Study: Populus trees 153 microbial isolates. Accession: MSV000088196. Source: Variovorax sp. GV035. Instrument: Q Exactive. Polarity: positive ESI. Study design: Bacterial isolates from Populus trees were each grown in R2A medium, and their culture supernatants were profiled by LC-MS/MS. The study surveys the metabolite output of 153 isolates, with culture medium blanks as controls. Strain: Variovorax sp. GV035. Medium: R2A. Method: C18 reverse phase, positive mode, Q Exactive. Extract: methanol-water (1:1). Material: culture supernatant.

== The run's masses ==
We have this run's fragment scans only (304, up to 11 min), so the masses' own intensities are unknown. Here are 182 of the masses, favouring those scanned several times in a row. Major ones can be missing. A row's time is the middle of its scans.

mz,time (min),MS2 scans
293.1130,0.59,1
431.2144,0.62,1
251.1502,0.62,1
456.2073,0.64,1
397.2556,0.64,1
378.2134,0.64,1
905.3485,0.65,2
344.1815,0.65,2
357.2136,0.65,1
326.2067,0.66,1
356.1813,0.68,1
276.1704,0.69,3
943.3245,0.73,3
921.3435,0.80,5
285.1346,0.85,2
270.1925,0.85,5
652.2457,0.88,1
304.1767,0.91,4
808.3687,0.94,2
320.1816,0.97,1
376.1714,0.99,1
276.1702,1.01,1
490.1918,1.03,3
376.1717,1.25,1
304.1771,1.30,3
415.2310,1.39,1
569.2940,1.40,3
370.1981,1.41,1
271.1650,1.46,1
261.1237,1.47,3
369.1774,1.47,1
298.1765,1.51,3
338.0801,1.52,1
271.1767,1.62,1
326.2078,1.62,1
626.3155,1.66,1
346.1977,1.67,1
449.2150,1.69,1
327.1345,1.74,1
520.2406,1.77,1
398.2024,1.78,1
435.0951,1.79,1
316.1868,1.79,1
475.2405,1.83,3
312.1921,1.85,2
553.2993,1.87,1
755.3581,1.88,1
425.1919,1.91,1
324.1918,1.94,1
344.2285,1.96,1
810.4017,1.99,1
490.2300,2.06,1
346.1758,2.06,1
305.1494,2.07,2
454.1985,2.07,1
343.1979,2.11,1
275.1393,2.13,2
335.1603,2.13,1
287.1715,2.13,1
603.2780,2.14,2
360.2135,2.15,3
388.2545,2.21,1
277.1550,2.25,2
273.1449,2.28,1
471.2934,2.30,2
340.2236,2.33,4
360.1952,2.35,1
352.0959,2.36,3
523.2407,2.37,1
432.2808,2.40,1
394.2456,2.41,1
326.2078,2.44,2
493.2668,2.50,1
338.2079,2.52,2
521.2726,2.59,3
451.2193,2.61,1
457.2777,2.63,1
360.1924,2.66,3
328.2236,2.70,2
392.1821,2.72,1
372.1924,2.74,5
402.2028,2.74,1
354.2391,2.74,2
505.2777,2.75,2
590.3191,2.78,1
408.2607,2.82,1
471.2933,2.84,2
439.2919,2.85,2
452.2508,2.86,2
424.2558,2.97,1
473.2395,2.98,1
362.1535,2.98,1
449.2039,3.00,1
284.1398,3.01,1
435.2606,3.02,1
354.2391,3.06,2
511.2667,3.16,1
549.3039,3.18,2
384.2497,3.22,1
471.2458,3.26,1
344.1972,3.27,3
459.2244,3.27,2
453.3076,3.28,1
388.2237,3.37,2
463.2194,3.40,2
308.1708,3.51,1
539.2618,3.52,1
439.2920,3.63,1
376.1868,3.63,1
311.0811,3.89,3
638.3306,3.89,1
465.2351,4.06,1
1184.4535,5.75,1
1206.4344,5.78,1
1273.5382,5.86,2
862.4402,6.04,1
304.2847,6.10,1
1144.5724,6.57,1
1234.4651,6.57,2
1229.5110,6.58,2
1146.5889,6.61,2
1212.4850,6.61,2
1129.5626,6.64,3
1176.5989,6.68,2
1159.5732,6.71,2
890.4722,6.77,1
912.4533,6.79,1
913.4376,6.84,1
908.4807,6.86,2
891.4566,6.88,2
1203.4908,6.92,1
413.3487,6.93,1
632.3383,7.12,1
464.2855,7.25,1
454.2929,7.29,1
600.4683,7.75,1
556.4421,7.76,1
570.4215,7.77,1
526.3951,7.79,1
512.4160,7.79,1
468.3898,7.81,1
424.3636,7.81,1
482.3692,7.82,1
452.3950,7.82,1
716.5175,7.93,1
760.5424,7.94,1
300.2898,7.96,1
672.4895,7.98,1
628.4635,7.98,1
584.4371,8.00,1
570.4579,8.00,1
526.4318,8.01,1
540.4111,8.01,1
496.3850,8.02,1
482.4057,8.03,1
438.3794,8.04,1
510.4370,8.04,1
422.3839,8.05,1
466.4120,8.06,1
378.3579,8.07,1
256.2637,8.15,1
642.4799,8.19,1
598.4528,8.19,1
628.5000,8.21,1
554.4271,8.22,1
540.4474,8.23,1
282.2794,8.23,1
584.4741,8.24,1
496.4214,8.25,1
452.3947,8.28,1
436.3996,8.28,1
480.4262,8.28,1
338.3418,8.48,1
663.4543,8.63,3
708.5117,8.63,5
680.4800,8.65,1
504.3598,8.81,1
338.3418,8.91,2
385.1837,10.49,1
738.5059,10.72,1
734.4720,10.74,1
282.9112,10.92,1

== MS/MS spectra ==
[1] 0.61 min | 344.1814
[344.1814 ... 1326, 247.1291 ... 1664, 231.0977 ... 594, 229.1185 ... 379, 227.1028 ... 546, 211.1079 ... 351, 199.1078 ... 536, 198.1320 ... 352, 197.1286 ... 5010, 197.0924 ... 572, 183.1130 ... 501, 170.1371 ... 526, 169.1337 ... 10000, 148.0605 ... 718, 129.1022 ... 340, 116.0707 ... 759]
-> [M+H]+ of C15H25N3O6; a weak lead is Pro-Val-Glu, CC(C)C(NC(=O)C1CCCN1)C(=O)NC(CCC(=O)O)C(=O)O or something close to it. Confidence 0.51.
Annotated peaks:
  116.0707 = C5H10NO2+
  148.0605 = C5H10NO4+ (loss of C10H16N2O2)
  169.1337 = C9H17N2O+ (loss of C6H9NO5)
  183.1130 = C9H15N2O2+ (loss of C6H11NO4)
  197.0924 = C9H13N2O3+ (loss of C6H13NO3)
  197.1286 = C10H17N2O2+ (loss of C5H9NO4)
  199.1078 = C9H15N2O3+ (loss of C6H11NO3)
  227.1028 = C10H15N2O4+ (loss of C5H11NO2)
  231.0977 = C9H15N2O5+ (loss of C6H11NO)
  247.1291 = C10H19N2O5+ (loss of C5H7NO)
  344.1814 = C15H26N3O6+ precursor

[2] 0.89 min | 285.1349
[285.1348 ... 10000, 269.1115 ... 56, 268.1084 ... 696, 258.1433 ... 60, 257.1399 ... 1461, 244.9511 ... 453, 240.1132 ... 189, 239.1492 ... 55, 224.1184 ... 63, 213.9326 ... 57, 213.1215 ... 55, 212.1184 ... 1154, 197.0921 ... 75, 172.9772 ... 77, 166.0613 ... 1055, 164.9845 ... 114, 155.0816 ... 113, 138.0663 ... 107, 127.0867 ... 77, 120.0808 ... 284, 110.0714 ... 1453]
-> [M+H]+ of C15H16N4O2; a weak lead is CYCLO(-HIS-PHE), O=C1NC(Cc2cnc[nH]2)C(=O)NC1Cc1ccccc1 or something close to it. Confidence 0.65. Likely class: Carboxylic acids and derivatives.
Annotated peaks:
  110.0714 = C5H8N3+ (loss of C10H9NO2)
  120.0808 = C8H10N+ (loss of C7H7N3O2)
  127.0867 = C6H11N2O+ (loss of C9H6N2O)
  138.0663 = C6H8N3O+ (loss of C9H9NO)
  155.0816 = C7H11N2O2+ (loss of C8H6N2)
  166.0613 = C7H8N3O2+ (loss of C8H9N)
  212.1184 = C13H14N3+ (loss of C2H3NO2)
  224.1184 = C14H14N3+ (loss of CH3NO2)
  240.1132 = C14H14N3O+ (loss of CH3NO)
  257.1399 = C14H17N4O+ (loss of CO)
  268.1084 = C15H14N3O2+ (loss of NH3)
  285.1348 = C15H17N4O2+ precursor

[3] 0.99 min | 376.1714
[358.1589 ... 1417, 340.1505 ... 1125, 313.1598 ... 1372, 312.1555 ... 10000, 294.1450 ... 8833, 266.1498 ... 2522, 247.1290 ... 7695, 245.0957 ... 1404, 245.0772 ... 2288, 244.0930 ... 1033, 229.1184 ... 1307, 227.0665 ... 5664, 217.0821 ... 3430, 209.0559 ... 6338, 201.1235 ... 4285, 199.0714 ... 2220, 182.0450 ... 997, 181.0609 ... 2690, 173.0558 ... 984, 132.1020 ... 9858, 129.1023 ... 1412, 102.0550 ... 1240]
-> [M+H]+ of C15H25N3O8; a weak lead is Asp-Glu-Ile, CCC(C)C(NC(=O)C(CCC(=O)O)NC(=O)C(N)CC(=O)O)C(=O)O or something close to it. Confidence 0.50.
Annotated peaks:
  102.0550 = C4H8NO2+
  129.1023 = C6H13N2O+
  132.1020 = C6H14NO2+
  173.0558 = C6H9N2O4+
  181.0609 = C8H9N2O3+ (loss of C7H17NO5)
  182.0450 = C8H8NO4+ (loss of C7H18N2O4)
  199.0714 = C8H11N2O4+ (loss of C7H15NO4)
  201.1235 = C9H17N2O3+ (loss of C6H9NO5)
  217.0821 = C8H13N2O5+ (loss of C7H13NO3)
  227.0665 = C9H11N2O5+ (loss of C6H15NO3)
  229.1184 = C10H17N2O4+ (loss of C5H9NO4)
  244.0930 = C9H14N3O5+ (loss of C6H12O3)
  245.0772 = C9H13N2O6+ (loss of C6H13NO2)
  247.1290 = C10H19N2O5+ (loss of C5H7NO3)
  266.1498 = C13H20N3O3+ (loss of C2H6O5)
  294.1450 = C14H20N3O4+
  312.1555 = C14H22N3O5+ (loss of CH2O2 + H2O)
  340.1505 = C15H22N3O6+ (loss of 2 H2O)

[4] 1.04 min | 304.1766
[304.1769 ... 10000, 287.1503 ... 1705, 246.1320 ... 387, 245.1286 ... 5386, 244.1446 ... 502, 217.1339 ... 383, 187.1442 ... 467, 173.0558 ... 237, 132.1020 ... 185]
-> [M+H]+ of C15H21N5O2; a weak lead is N=C(N)NCCCC1NC(=O)C(Cc2ccccc2)NC1=O or something close to it. Confidence 0.65.
Annotated peaks:
  187.1442 = C9H19N2O2+ (loss of C6H3N3)
  217.1339 = C13H17N2O+ (loss of C2H5N3O)
  244.1446 = C14H18N3O+ (loss of CH4N2O)
  245.1286 = C14H17N2O2+ (loss of CH5N3)
  287.1503 = C15H19N4O2+ (loss of NH3)
  304.1769 = C15H22N5O2+ precursor

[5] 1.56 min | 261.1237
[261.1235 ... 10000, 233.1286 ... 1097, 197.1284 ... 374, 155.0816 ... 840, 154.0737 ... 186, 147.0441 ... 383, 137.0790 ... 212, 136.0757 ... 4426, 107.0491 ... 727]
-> [M+H]+ of C14H16N2O3. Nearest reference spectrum cyclo(tyrosyl-prolyl), O=C1C(Cc2ccc(O)cc2)N=C(O)C2CCCN12; the fit is partial, so an isomer is as likely.
Annotated peaks:
  107.0491 = C7H7O+ (loss of C7H10N2O2)
  136.0757 = C8H10NO+ (loss of C6H7NO2)
  147.0441 = C9H7O2+ (loss of C5H10N2O)
  155.0816 = C7H11N2O2+ (loss of C7H6O)
  233.1286 = C13H17N2O2+ (loss of CO)
  261.1235 = C14H17N2O3+ precursor

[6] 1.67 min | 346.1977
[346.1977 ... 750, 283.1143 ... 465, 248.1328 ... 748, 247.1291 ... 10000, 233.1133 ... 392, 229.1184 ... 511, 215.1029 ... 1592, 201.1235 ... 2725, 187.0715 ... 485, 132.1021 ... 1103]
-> [M+H]+ of C15H27N3O6; a weak lead is Ile-Asp-Val, CCC(C)C(N)C(=O)NC(CC(=O)O)C(=O)NC(C(=O)O)C(C)C or something close to it. Confidence 0.51.
Annotated peaks:
  132.1021 = C6H14NO2+
  187.0715 = C7H11N2O4+ (loss of C8H17NO2)
  201.1235 = C9H17N2O3+ (loss of C6H11NO3)
  215.1029 = C9H15N2O4+ (loss of C6H13NO2)
  229.1184 = C10H17N2O4+ (loss of C5H11NO2)
  247.1291 = C10H19N2O5+ (loss of C5H9NO)
  346.1977 = C15H28N3O6+ precursor

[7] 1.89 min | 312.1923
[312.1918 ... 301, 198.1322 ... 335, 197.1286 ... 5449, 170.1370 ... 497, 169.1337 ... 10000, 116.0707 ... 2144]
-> [M+H]+ of C15H25N3O4; a weak lead is Pro-Val-Pro, CC(C)C(NC(=O)C1CCCN1)C(=O)N1CCCC1C(=O)O or something close to it. Confidence 0.52. Likely class: Carboxylic acids and derivatives.
Ranked candidates for C15H25N3O4 [M+H]+:
  30% Pro-Val-Pro, CC(C)C(NC(=O)C1CCCN1)C(=O)N1CCCC1C(=O)O
  11% Val-pro-pro, CC(C)C(N)C(=O)N1CCCC1C(=O)N1CCCC1C(=O)O
  59% not listed
Annotated peaks:
  116.0707 = C5H10NO2+ (loss of C10H16N2O2)
  169.1337 = C9H17N2O+ (loss of C6H9NO3)
  197.1286 = C10H17N2O2+ (loss of C5H9NO2)
  312.1918 = C15H26N3O4+ precursor

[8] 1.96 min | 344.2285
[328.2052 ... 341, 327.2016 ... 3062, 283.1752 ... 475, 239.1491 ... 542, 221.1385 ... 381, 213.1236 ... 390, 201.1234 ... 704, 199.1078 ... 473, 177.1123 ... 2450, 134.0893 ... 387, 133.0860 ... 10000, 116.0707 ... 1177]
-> [M+NH4]+ of C14H30O8, probably heptaethylene glycol, OCCOCCOCCOCCOCCOCCOCCO. Confidence 0.80.
Ranked candidates for C14H30O8 [M+NH4]+:
  80% heptaethylene glycol, OCCOCCOCCOCCOCCOCCOCCO
  20% not listed
Annotated peaks:
  133.0860 = C6H13O3+ (piece *CCOCCOCCO)
  177.1123 = C8H17O4+ (piece *CCOCCOCCOCCO)
  239.1491 = C10H23O6+ (piece *OCCOCCOCCOCCOCCO)
  283.1752 = C12H27O7+ (piece *OCCOCCOCCOCCOCCOCCO)
  327.2016 = C14H31O8+ (loss of NH3)

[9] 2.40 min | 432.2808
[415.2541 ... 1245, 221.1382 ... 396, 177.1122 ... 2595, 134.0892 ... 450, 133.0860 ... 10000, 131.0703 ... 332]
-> Best structure, with high confidence: Nonaethylene glycol, OCCOCCOCCOCCOCCOCCOCCOCCOCCO (C18H38O10, [M+NH4]+). Confidence 0.92.
Ranked candidates for C18H38O10 [M+NH4]+:
  92% Nonaethylene glycol, OCCOCCOCCOCCOCCOCCOCCOCCOCCO
  8% not listed
Annotated peaks:
  133.0860 = C6H13O3+ (piece *CCOCCOCCO)
  177.1122 = C8H17O4+ (piece *CCOCCOCCOCCO)
  415.2541 = C18H39O10+ (loss of NH3)

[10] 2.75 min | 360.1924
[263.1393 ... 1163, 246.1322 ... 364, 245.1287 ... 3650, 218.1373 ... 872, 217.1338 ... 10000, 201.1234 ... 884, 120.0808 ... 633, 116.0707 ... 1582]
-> Likely Pro-Phe-Pro, O=C(NC(Cc1ccccc1)C(=O)N1CCCC1C(=O)O)C1CCCN1 or a close isomer (C19H25N3O4, [M+H]+). Confidence 0.73.
Annotated peaks:
  116.0707 = C5H10NO2+
  120.0808 = C8H10N+
  201.1234 = C9H17N2O3+ (loss of C10H9NO)
  217.1338 = C13H17N2O+ (loss of C6H9NO3)
  245.1287 = C14H17N2O2+ (loss of C5H9NO2)
  263.1393 = C14H19N2O3+ (loss of C5H7NO)

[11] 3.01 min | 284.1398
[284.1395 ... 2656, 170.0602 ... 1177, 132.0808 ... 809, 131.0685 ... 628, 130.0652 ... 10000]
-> cyclo(L-Trp-L-Pro), C16H17N3O2, [M+H]+, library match (level 2). SMILES O=C1NC(Cc2c[nH]c3ccccc23)C(=O)N2CCCC12.
Annotated peaks:
  130.0652 = C9H8N+ indolylmethyl (quinolinium)
  132.0808 = C9H10N+ (piece *Cc1c[nH]c2ccccc12)
  170.0602 = C11H8NO+ (loss of C5H10N2O)
  284.1395 = C16H18N3O2+ precursor

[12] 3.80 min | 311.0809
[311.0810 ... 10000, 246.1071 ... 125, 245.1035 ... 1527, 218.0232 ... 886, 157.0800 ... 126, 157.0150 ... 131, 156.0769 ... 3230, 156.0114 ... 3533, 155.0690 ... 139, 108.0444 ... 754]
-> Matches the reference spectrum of Sulfadimethoxine. Formula C12H14N4O4S, ion [M+H]+, structure COc1cc(NS(=O)(=O)c2ccc(N)cc2)nc(OC)n1.
Annotated peaks:
  108.0444 = C6H6NO+
  156.0114 = C6H6NO2S+ (piece *S(=O)(=O)c1ccc(N)cc1)
  156.0769 = C6H10N3O2+ (piece *Nc1cc(OC)nc(OC)n1)
  218.0232 = C6H8N3O4S+ (piece *S(=O)(=O)Nc1cc(OC)nc(OC)n1)
  245.1035 = C12H13N4O2+ (loss of H2O2S)
  311.0810 = C12H15N4O4S+ precursor

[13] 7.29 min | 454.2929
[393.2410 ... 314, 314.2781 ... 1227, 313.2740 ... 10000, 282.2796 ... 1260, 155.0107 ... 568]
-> Fragments are those of a lysophosphatidylethanolamine. Mass fits LPE 16:0, C21H44NO7P, as [M+H]+.
Annotated peaks:
  155.0107 = C3H8O5P+
  282.2796 = C18H36NO+ (loss of C3H9O6P)
  313.2740 = C19H37O3+ (loss of C2H8NO4P)

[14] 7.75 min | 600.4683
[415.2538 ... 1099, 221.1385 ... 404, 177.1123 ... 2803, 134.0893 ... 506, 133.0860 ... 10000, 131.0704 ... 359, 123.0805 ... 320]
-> Likely Polidocanol, CCCCCCCCCCCCOCCOCCOCCOCCOCCOCCOCCOCCOCCO or a close isomer (C30H62O10, [M+NH4]+). Confidence 0.76.
Annotated peaks:
  133.0860 = C6H13O3+
  177.1123 = C8H17O4+
  221.1385 = C10H21O5+
  415.2538 = C18H39O10+ (loss of C12H27N)

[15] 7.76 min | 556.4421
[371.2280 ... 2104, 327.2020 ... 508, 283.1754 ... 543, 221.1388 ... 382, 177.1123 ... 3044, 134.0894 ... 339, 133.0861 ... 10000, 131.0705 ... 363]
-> [M+NH4]+ of C28H58O9; a weak lead is Octaethylene glycol monododecyl ether, CCCCCCCCCCCCOCCOCCOCCOCCOCCOCCOCCOCCO or something close to it. Confidence 0.68.
Annotated peaks:
  133.0861 = C6H13O3+
  177.1123 = C8H17O4+
  283.1754 = C12H27O7+
  327.2020 = C14H31O8+
  371.2280 = C16H35O9+ (loss of C12H27N)

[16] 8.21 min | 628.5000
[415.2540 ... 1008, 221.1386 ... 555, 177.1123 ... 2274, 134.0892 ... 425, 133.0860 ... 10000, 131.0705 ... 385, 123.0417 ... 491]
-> [M+NH4]+ of C32H66O10; a weak lead is CCCCCCCCCCCCCCOCCOCCOCCOCCOCCOCCOCCOCCOCCO or something close to it. Confidence 0.52.
Annotated peaks:
  133.0860 = C6H13O3+
  177.1123 = C8H17O4+
  221.1386 = C10H21O5+
  415.2540 = C18H39O10+

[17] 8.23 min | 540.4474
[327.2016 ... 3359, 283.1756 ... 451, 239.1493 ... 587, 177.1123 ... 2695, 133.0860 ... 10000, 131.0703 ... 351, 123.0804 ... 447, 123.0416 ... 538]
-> [M+NH4]+ of C28H58O8; a weak lead is CCCCCCCCCCCCCCOCCOCCOCCOCCOCCOCCOCCO or something close to it. Confidence 0.51. Likely class: Organooxygen compounds.
Annotated peaks:
  123.0804 = C8H11O+
  239.1493 = C10H23O6+
  283.1756 = C12H27O7+
  327.2016 = C14H31O8+

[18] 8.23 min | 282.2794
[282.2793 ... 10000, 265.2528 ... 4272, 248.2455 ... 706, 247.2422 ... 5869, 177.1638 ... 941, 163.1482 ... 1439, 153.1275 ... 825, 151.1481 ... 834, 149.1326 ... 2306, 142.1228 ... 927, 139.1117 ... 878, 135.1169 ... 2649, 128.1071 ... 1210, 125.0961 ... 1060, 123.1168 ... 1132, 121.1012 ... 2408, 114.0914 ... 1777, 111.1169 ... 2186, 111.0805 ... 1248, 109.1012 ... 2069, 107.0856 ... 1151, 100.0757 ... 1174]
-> A weak lead: FA 18:1 amide, C18H35NO, [M+H]+. Confidence 0.52.
Annotated peaks:
  100.0757 = C5H10NO+ (loss of C13H26)
  107.0856 = C8H11+
  109.1012 = C8H13+ (loss of C10H23NO)
  111.0805 = C7H11O+ (loss of C11H25N)
  111.1169 = C8H15+ (loss of C10H21NO)
  114.0914 = C6H12NO+ (loss of C12H24)
  121.1012 = C9H13+
  123.1168 = C9H15+ (loss of C9H21NO)
  125.0961 = C8H13O+ (loss of C10H23N)
  128.1071 = C7H14NO+ (loss of C11H22)
  135.1169 = C10H15+
  139.1117 = C9H15O+ (loss of C9H21N)
  142.1228 = C8H16NO+ (loss of C10H20)
  149.1326 = C11H17+
  151.1481 = C11H19+ (loss of C7H17NO)
  153.1275 = C10H17O+ (loss of C8H19N)
  247.2422 = C18H31+ (loss of H2O + NH3)
  265.2528 = C18H33O+ (loss of NH3)
  282.2793 = C18H36NO+ precursor

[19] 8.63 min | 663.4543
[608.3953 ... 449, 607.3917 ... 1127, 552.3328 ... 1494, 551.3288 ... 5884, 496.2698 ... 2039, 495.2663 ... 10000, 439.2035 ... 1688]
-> [M+H]+ of C42H63O4P, probably Tris(2,4-di-tert-butylphenyl)phosphate, CC(C)(C)c1ccc(OP(=O)(Oc2ccc(C(C)(C)C)cc2C(C)(C)C)Oc2ccc(C(C)(C)C)cc2C(C)(C)C)c(C(C)(C)C)c1. Confidence 0.84.
Ranked candidates for C42H63O4P [M+H]+:
  84% Tris(2,4-di-tert-butylphenyl)phosphate, CC(C)(C)c1ccc(OP(=O)(Oc2ccc(C(C)(C)C)cc2C(C)(C)C)Oc2ccc(C(C)(C)C)cc2C(C)(C)C)c(C(C)(C)C)c1
  16% not listed
Annotated peaks:
  439.2035 = C26H32O4P+
  495.2663 = C30H40O4P+ (loss of C12H24)
  551.3288 = C34H48O4P+ (loss of C8H16)
  607.3917 = C38H56O4P+ (loss of C4H8)

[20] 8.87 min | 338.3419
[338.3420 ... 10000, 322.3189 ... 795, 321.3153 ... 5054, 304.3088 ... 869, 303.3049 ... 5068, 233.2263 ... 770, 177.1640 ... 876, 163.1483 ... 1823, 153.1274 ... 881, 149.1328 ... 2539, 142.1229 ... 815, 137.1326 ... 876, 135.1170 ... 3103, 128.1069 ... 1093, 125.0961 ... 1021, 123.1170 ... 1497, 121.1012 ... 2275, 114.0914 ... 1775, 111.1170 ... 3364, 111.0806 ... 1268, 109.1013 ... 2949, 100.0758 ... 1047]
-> FA 22:1 amide, C22H43NO, [M+H]+ (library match).
Annotated peaks:
  109.1013 = C8H13+
  111.1170 = C8H15+
  114.0914 = C6H12NO+
  121.1012 = C9H13+
  123.1170 = C9H15+
  128.1069 = C7H14NO+
  135.1170 = C10H15+
  137.1326 = C10H17+
  142.1229 = C8H16NO+ (loss of C14H28)
  149.1328 = C11H17+
  153.1274 = C10H17O+ (loss of C12H27N)
  163.1483 = C12H19+
  177.1640 = C13H21+
  303.3049 = C22H39+ (loss of H2O + NH3)
  321.3153 = C22H41O+ (loss of NH3)
  338.3420 = C22H44NO+ precursor

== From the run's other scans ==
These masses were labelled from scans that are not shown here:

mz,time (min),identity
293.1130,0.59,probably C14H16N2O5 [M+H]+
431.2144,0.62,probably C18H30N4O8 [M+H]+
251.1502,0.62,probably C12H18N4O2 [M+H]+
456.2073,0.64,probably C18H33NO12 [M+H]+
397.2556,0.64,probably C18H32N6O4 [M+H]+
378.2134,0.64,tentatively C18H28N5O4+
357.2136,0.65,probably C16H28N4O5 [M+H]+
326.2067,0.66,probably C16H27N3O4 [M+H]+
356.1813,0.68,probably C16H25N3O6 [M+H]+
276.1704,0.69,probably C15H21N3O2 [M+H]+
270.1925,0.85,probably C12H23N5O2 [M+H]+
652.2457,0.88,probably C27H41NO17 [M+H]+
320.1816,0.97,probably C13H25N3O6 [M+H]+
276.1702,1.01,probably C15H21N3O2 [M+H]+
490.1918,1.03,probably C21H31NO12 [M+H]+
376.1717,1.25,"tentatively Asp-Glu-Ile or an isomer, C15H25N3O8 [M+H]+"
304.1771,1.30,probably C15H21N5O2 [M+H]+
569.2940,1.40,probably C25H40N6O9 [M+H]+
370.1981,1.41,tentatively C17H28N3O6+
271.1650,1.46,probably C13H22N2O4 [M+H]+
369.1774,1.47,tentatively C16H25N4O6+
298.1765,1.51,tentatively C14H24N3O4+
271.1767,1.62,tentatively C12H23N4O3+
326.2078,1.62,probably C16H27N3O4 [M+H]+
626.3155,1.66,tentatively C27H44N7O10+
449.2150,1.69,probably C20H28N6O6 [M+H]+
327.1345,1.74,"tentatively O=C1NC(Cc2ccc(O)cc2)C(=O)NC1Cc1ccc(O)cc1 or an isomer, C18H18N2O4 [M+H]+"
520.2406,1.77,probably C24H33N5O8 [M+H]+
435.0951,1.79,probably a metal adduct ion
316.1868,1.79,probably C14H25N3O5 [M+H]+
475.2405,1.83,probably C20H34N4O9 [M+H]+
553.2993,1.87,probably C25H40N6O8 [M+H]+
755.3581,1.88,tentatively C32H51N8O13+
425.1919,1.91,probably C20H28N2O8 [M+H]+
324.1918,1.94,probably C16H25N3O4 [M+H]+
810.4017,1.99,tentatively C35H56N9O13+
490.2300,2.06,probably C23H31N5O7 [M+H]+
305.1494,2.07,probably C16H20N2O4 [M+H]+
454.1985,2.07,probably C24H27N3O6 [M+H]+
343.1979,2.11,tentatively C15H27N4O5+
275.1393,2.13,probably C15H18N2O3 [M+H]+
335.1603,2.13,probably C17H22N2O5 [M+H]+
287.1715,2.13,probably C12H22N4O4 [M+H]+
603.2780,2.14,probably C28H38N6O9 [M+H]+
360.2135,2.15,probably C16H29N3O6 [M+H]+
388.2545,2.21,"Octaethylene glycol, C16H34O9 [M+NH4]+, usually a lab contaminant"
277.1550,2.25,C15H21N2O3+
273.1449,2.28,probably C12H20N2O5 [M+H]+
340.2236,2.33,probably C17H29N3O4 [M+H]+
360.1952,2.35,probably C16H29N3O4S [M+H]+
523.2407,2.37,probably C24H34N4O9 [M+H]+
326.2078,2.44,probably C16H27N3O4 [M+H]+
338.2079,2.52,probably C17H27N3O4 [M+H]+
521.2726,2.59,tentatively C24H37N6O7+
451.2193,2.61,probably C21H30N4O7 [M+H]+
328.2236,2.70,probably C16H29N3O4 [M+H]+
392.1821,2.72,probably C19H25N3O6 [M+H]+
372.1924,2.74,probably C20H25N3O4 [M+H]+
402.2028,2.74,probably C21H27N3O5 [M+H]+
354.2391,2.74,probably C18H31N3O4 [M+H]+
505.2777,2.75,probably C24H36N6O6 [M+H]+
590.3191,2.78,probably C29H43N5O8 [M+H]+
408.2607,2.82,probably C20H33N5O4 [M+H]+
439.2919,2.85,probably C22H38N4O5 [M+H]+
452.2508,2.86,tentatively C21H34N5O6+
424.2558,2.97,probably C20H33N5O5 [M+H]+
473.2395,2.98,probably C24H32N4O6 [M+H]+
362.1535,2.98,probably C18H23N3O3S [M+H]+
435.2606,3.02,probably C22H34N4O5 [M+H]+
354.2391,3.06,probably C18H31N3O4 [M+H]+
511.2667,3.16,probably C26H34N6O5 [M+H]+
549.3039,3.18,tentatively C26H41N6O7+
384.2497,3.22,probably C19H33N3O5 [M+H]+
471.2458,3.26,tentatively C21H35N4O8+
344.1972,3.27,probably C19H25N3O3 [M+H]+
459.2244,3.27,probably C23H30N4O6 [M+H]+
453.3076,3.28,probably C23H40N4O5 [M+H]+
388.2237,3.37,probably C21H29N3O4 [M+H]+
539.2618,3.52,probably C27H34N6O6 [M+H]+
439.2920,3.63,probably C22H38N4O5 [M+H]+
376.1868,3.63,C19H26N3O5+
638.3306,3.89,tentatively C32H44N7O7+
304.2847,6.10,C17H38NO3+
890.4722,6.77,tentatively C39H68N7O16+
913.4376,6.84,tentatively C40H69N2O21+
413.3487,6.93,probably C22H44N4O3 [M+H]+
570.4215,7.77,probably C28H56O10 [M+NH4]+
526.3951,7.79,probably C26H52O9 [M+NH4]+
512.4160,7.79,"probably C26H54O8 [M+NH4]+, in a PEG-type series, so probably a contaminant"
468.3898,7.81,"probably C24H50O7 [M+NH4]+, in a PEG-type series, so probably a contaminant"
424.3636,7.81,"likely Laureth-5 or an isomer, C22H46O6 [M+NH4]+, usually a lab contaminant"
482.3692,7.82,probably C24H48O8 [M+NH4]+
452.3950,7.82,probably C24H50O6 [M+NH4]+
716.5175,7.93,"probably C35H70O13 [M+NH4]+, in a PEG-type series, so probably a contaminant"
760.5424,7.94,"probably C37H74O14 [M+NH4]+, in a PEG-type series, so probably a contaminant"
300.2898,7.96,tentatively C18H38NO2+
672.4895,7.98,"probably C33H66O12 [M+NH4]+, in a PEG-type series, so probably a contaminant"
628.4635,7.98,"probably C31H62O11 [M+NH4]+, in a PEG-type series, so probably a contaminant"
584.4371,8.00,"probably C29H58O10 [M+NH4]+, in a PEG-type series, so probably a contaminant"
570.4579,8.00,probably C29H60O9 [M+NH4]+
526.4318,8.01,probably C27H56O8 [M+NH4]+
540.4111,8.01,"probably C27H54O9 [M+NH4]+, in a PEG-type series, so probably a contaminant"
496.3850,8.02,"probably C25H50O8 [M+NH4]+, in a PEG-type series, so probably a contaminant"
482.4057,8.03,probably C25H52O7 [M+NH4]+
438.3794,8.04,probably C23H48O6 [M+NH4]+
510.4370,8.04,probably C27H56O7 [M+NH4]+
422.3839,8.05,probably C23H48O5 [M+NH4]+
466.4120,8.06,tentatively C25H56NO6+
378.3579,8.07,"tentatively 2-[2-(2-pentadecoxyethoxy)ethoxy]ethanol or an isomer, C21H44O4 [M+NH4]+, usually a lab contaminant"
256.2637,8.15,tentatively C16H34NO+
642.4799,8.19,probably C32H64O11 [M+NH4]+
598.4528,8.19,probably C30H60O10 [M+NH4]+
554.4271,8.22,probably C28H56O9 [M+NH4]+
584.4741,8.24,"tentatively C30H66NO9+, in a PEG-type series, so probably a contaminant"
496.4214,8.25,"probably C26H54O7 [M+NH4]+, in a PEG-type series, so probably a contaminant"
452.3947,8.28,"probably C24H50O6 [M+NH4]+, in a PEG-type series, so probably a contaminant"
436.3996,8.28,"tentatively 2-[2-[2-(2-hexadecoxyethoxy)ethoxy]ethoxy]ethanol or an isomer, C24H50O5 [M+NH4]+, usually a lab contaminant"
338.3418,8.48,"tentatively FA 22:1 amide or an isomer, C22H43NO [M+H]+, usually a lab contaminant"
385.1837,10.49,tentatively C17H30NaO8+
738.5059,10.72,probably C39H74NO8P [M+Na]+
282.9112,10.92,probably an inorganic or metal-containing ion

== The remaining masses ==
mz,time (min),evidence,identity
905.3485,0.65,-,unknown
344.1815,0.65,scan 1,"tentatively Pro-Val-Glu or an isomer, C15H25N3O6 [M+H]+"
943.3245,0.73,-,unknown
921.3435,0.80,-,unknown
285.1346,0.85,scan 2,"tentatively CYCLO(-HIS-PHE) or an isomer, C15H16N4O2 [M+H]+"
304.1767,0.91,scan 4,"tentatively N=C(N)NCCCC1NC(=O)C(Cc2ccccc2)NC1=O or an isomer, C15H21N5O2 [M+H]+"
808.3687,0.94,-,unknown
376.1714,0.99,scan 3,"tentatively Asp-Glu-Ile or an isomer, C15H25N3O8 [M+H]+"
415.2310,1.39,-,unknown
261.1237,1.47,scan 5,"tentatively cyclo(tyrosyl-prolyl) or an isomer, C14H16N2O3 [M+H]+"
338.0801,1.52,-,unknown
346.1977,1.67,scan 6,"tentatively Ile-Asp-Val or an isomer, C15H27N3O6 [M+H]+"
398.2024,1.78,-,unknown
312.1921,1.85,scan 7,"tentatively Pro-Val-Pro or an isomer, C15H25N3O4 [M+H]+"
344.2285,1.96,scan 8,"likely heptaethylene glycol, C14H30O8 [M+NH4]+, usually a lab contaminant"
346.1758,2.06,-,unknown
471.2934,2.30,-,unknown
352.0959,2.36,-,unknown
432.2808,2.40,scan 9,"Nonaethylene glycol, C18H38O10 [M+NH4]+, usually a lab contaminant"
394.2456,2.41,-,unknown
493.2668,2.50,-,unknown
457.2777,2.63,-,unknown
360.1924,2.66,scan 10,"likely Pro-Phe-Pro or an isomer, C19H25N3O4 [M+H]+"
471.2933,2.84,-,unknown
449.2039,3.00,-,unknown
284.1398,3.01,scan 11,"putatively cyclo(L-Trp-L-Pro), C16H17N3O2 [M+H]+"
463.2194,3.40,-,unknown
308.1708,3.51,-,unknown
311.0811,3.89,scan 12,"putatively Sulfadimethoxine, C12H14N4O4S [M+H]+, often an added standard"
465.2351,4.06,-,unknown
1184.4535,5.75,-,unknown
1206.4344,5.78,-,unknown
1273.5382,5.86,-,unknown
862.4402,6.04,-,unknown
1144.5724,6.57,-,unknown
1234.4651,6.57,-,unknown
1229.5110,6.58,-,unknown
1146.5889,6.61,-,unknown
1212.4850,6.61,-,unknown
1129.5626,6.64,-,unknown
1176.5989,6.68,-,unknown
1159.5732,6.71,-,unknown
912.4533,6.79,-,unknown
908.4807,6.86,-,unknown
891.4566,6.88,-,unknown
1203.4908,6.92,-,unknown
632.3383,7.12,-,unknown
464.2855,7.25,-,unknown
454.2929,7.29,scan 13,"LPE 16:0, C21H44NO7P [M+H]+"
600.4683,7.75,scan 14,"likely Polidocanol or an isomer, C30H62O10 [M+NH4]+, usually a lab contaminant"
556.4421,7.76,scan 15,"tentatively Octaethylene glycol monododecyl ether or an isomer, C28H58O9 [M+NH4]+, usually a lab contaminant"
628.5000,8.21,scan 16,"tentatively CCCCCCCCCCCCCCOCCOCCOCCOCCOCCOCCOCCOCCOCCO or an isomer, C32H66O10 [M+NH4]+, usually a lab contaminant"
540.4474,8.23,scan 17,"tentatively CCCCCCCCCCCCCCOCCOCCOCCOCCOCCOCCOCCO or an isomer, C28H58O8 [M+NH4]+, usually a lab contaminant"
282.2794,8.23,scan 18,"tentatively FA 18:1 amide, C18H35NO [M+H]+, usually a lab contaminant"
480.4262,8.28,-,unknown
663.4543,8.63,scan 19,"likely Tris(2,4-di-tert-butylphenyl)phosphate, C42H63O4P [M+H]+, usually a lab contaminant"
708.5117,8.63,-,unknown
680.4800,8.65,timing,"probably [M+NH4]+ of the molecule that gives 663.4543 (likely Tris(2,4-di-tert-butylphenyl)phosphate), usually a lab contaminant"
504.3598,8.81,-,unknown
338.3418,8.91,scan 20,"putatively FA 22:1 amide, C22H43NO [M+H]+, usually a lab contaminant"
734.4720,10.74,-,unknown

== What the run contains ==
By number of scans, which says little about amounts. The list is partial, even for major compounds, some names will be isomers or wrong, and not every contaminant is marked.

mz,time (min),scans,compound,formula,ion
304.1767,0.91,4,tentatively N=C(N)NCCCC1NC(=O)C(Cc2ccccc2)NC1=O or an isomer,C15H21N5O2,[M+H]+
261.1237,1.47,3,tentatively cyclo(tyrosyl-prolyl) or an isomer,C14H16N2O3,[M+H]+
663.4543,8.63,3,"likely Tris(2,4-di-tert-butylphenyl)phosphate, usually a lab contaminant",C42H63O4P,[M+H]+
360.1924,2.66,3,likely Pro-Phe-Pro or an isomer,C19H25N3O4,[M+H]+
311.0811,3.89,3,"putatively Sulfadimethoxine, often an added standard",C12H14N4O4S,[M+H]+
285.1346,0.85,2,tentatively CYCLO(-HIS-PHE) or an isomer,C15H16N4O2,[M+H]+
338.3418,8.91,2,"putatively FA 22:1 amide, usually a lab contaminant",C22H43NO,[M+H]+
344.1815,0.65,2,tentatively Pro-Val-Glu or an isomer,C15H25N3O6,[M+H]+
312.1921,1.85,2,tentatively Pro-Val-Pro or an isomer,C15H25N3O4,[M+H]+
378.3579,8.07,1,"tentatively 2-[2-(2-pentadecoxyethoxy)ethoxy]ethanol or an isomer, usually a lab contaminant",C21H44O4,[M+NH4]+
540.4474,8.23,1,"tentatively CCCCCCCCCCCCCCOCCOCCOCCOCCOCCOCCOCCO or an isomer, usually a lab contaminant",C28H58O8,[M+NH4]+
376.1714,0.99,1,tentatively Asp-Glu-Ile or an isomer,C15H25N3O8,[M+H]+
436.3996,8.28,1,"tentatively 2-[2-[2-(2-hexadecoxyethoxy)ethoxy]ethoxy]ethanol or an isomer, usually a lab contaminant",C24H50O5,[M+NH4]+
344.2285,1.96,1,"likely heptaethylene glycol, usually a lab contaminant",C14H30O8,[M+NH4]+
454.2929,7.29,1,LPE 16:0,C21H44NO7P,[M+H]+
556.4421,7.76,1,"tentatively Octaethylene glycol monododecyl ether or an isomer, usually a lab contaminant",C28H58O9,[M+NH4]+
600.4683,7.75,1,"likely Polidocanol or an isomer, usually a lab contaminant",C30H62O10,[M+NH4]+
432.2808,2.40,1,"Nonaethylene glycol, usually a lab contaminant",C18H38O10,[M+NH4]+
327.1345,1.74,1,tentatively O=C1NC(Cc2ccc(O)cc2)C(=O)NC1Cc1ccc(O)cc1 or an isomer,C18H18N2O4,[M+H]+
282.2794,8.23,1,"tentatively FA 18:1 amide, usually a lab contaminant",C18H35NO,[M+H]+
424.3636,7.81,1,"likely Laureth-5 or an isomer, usually a lab contaminant",C22H46O6,[M+NH4]+
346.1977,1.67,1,tentatively Ile-Asp-Val or an isomer,C15H27N3O6,[M+H]+
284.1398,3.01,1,putatively cyclo(L-Trp-L-Pro),C16H17N3O2,[M+H]+
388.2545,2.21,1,"Octaethylene glycol, usually a lab contaminant",C16H34O9,[M+NH4]+
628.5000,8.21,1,"tentatively CCCCCCCCCCCCCCOCCOCCOCCOCCOCCOCCOCCOCCOCCO or an isomer, usually a lab contaminant",C32H66O10,[M+NH4]+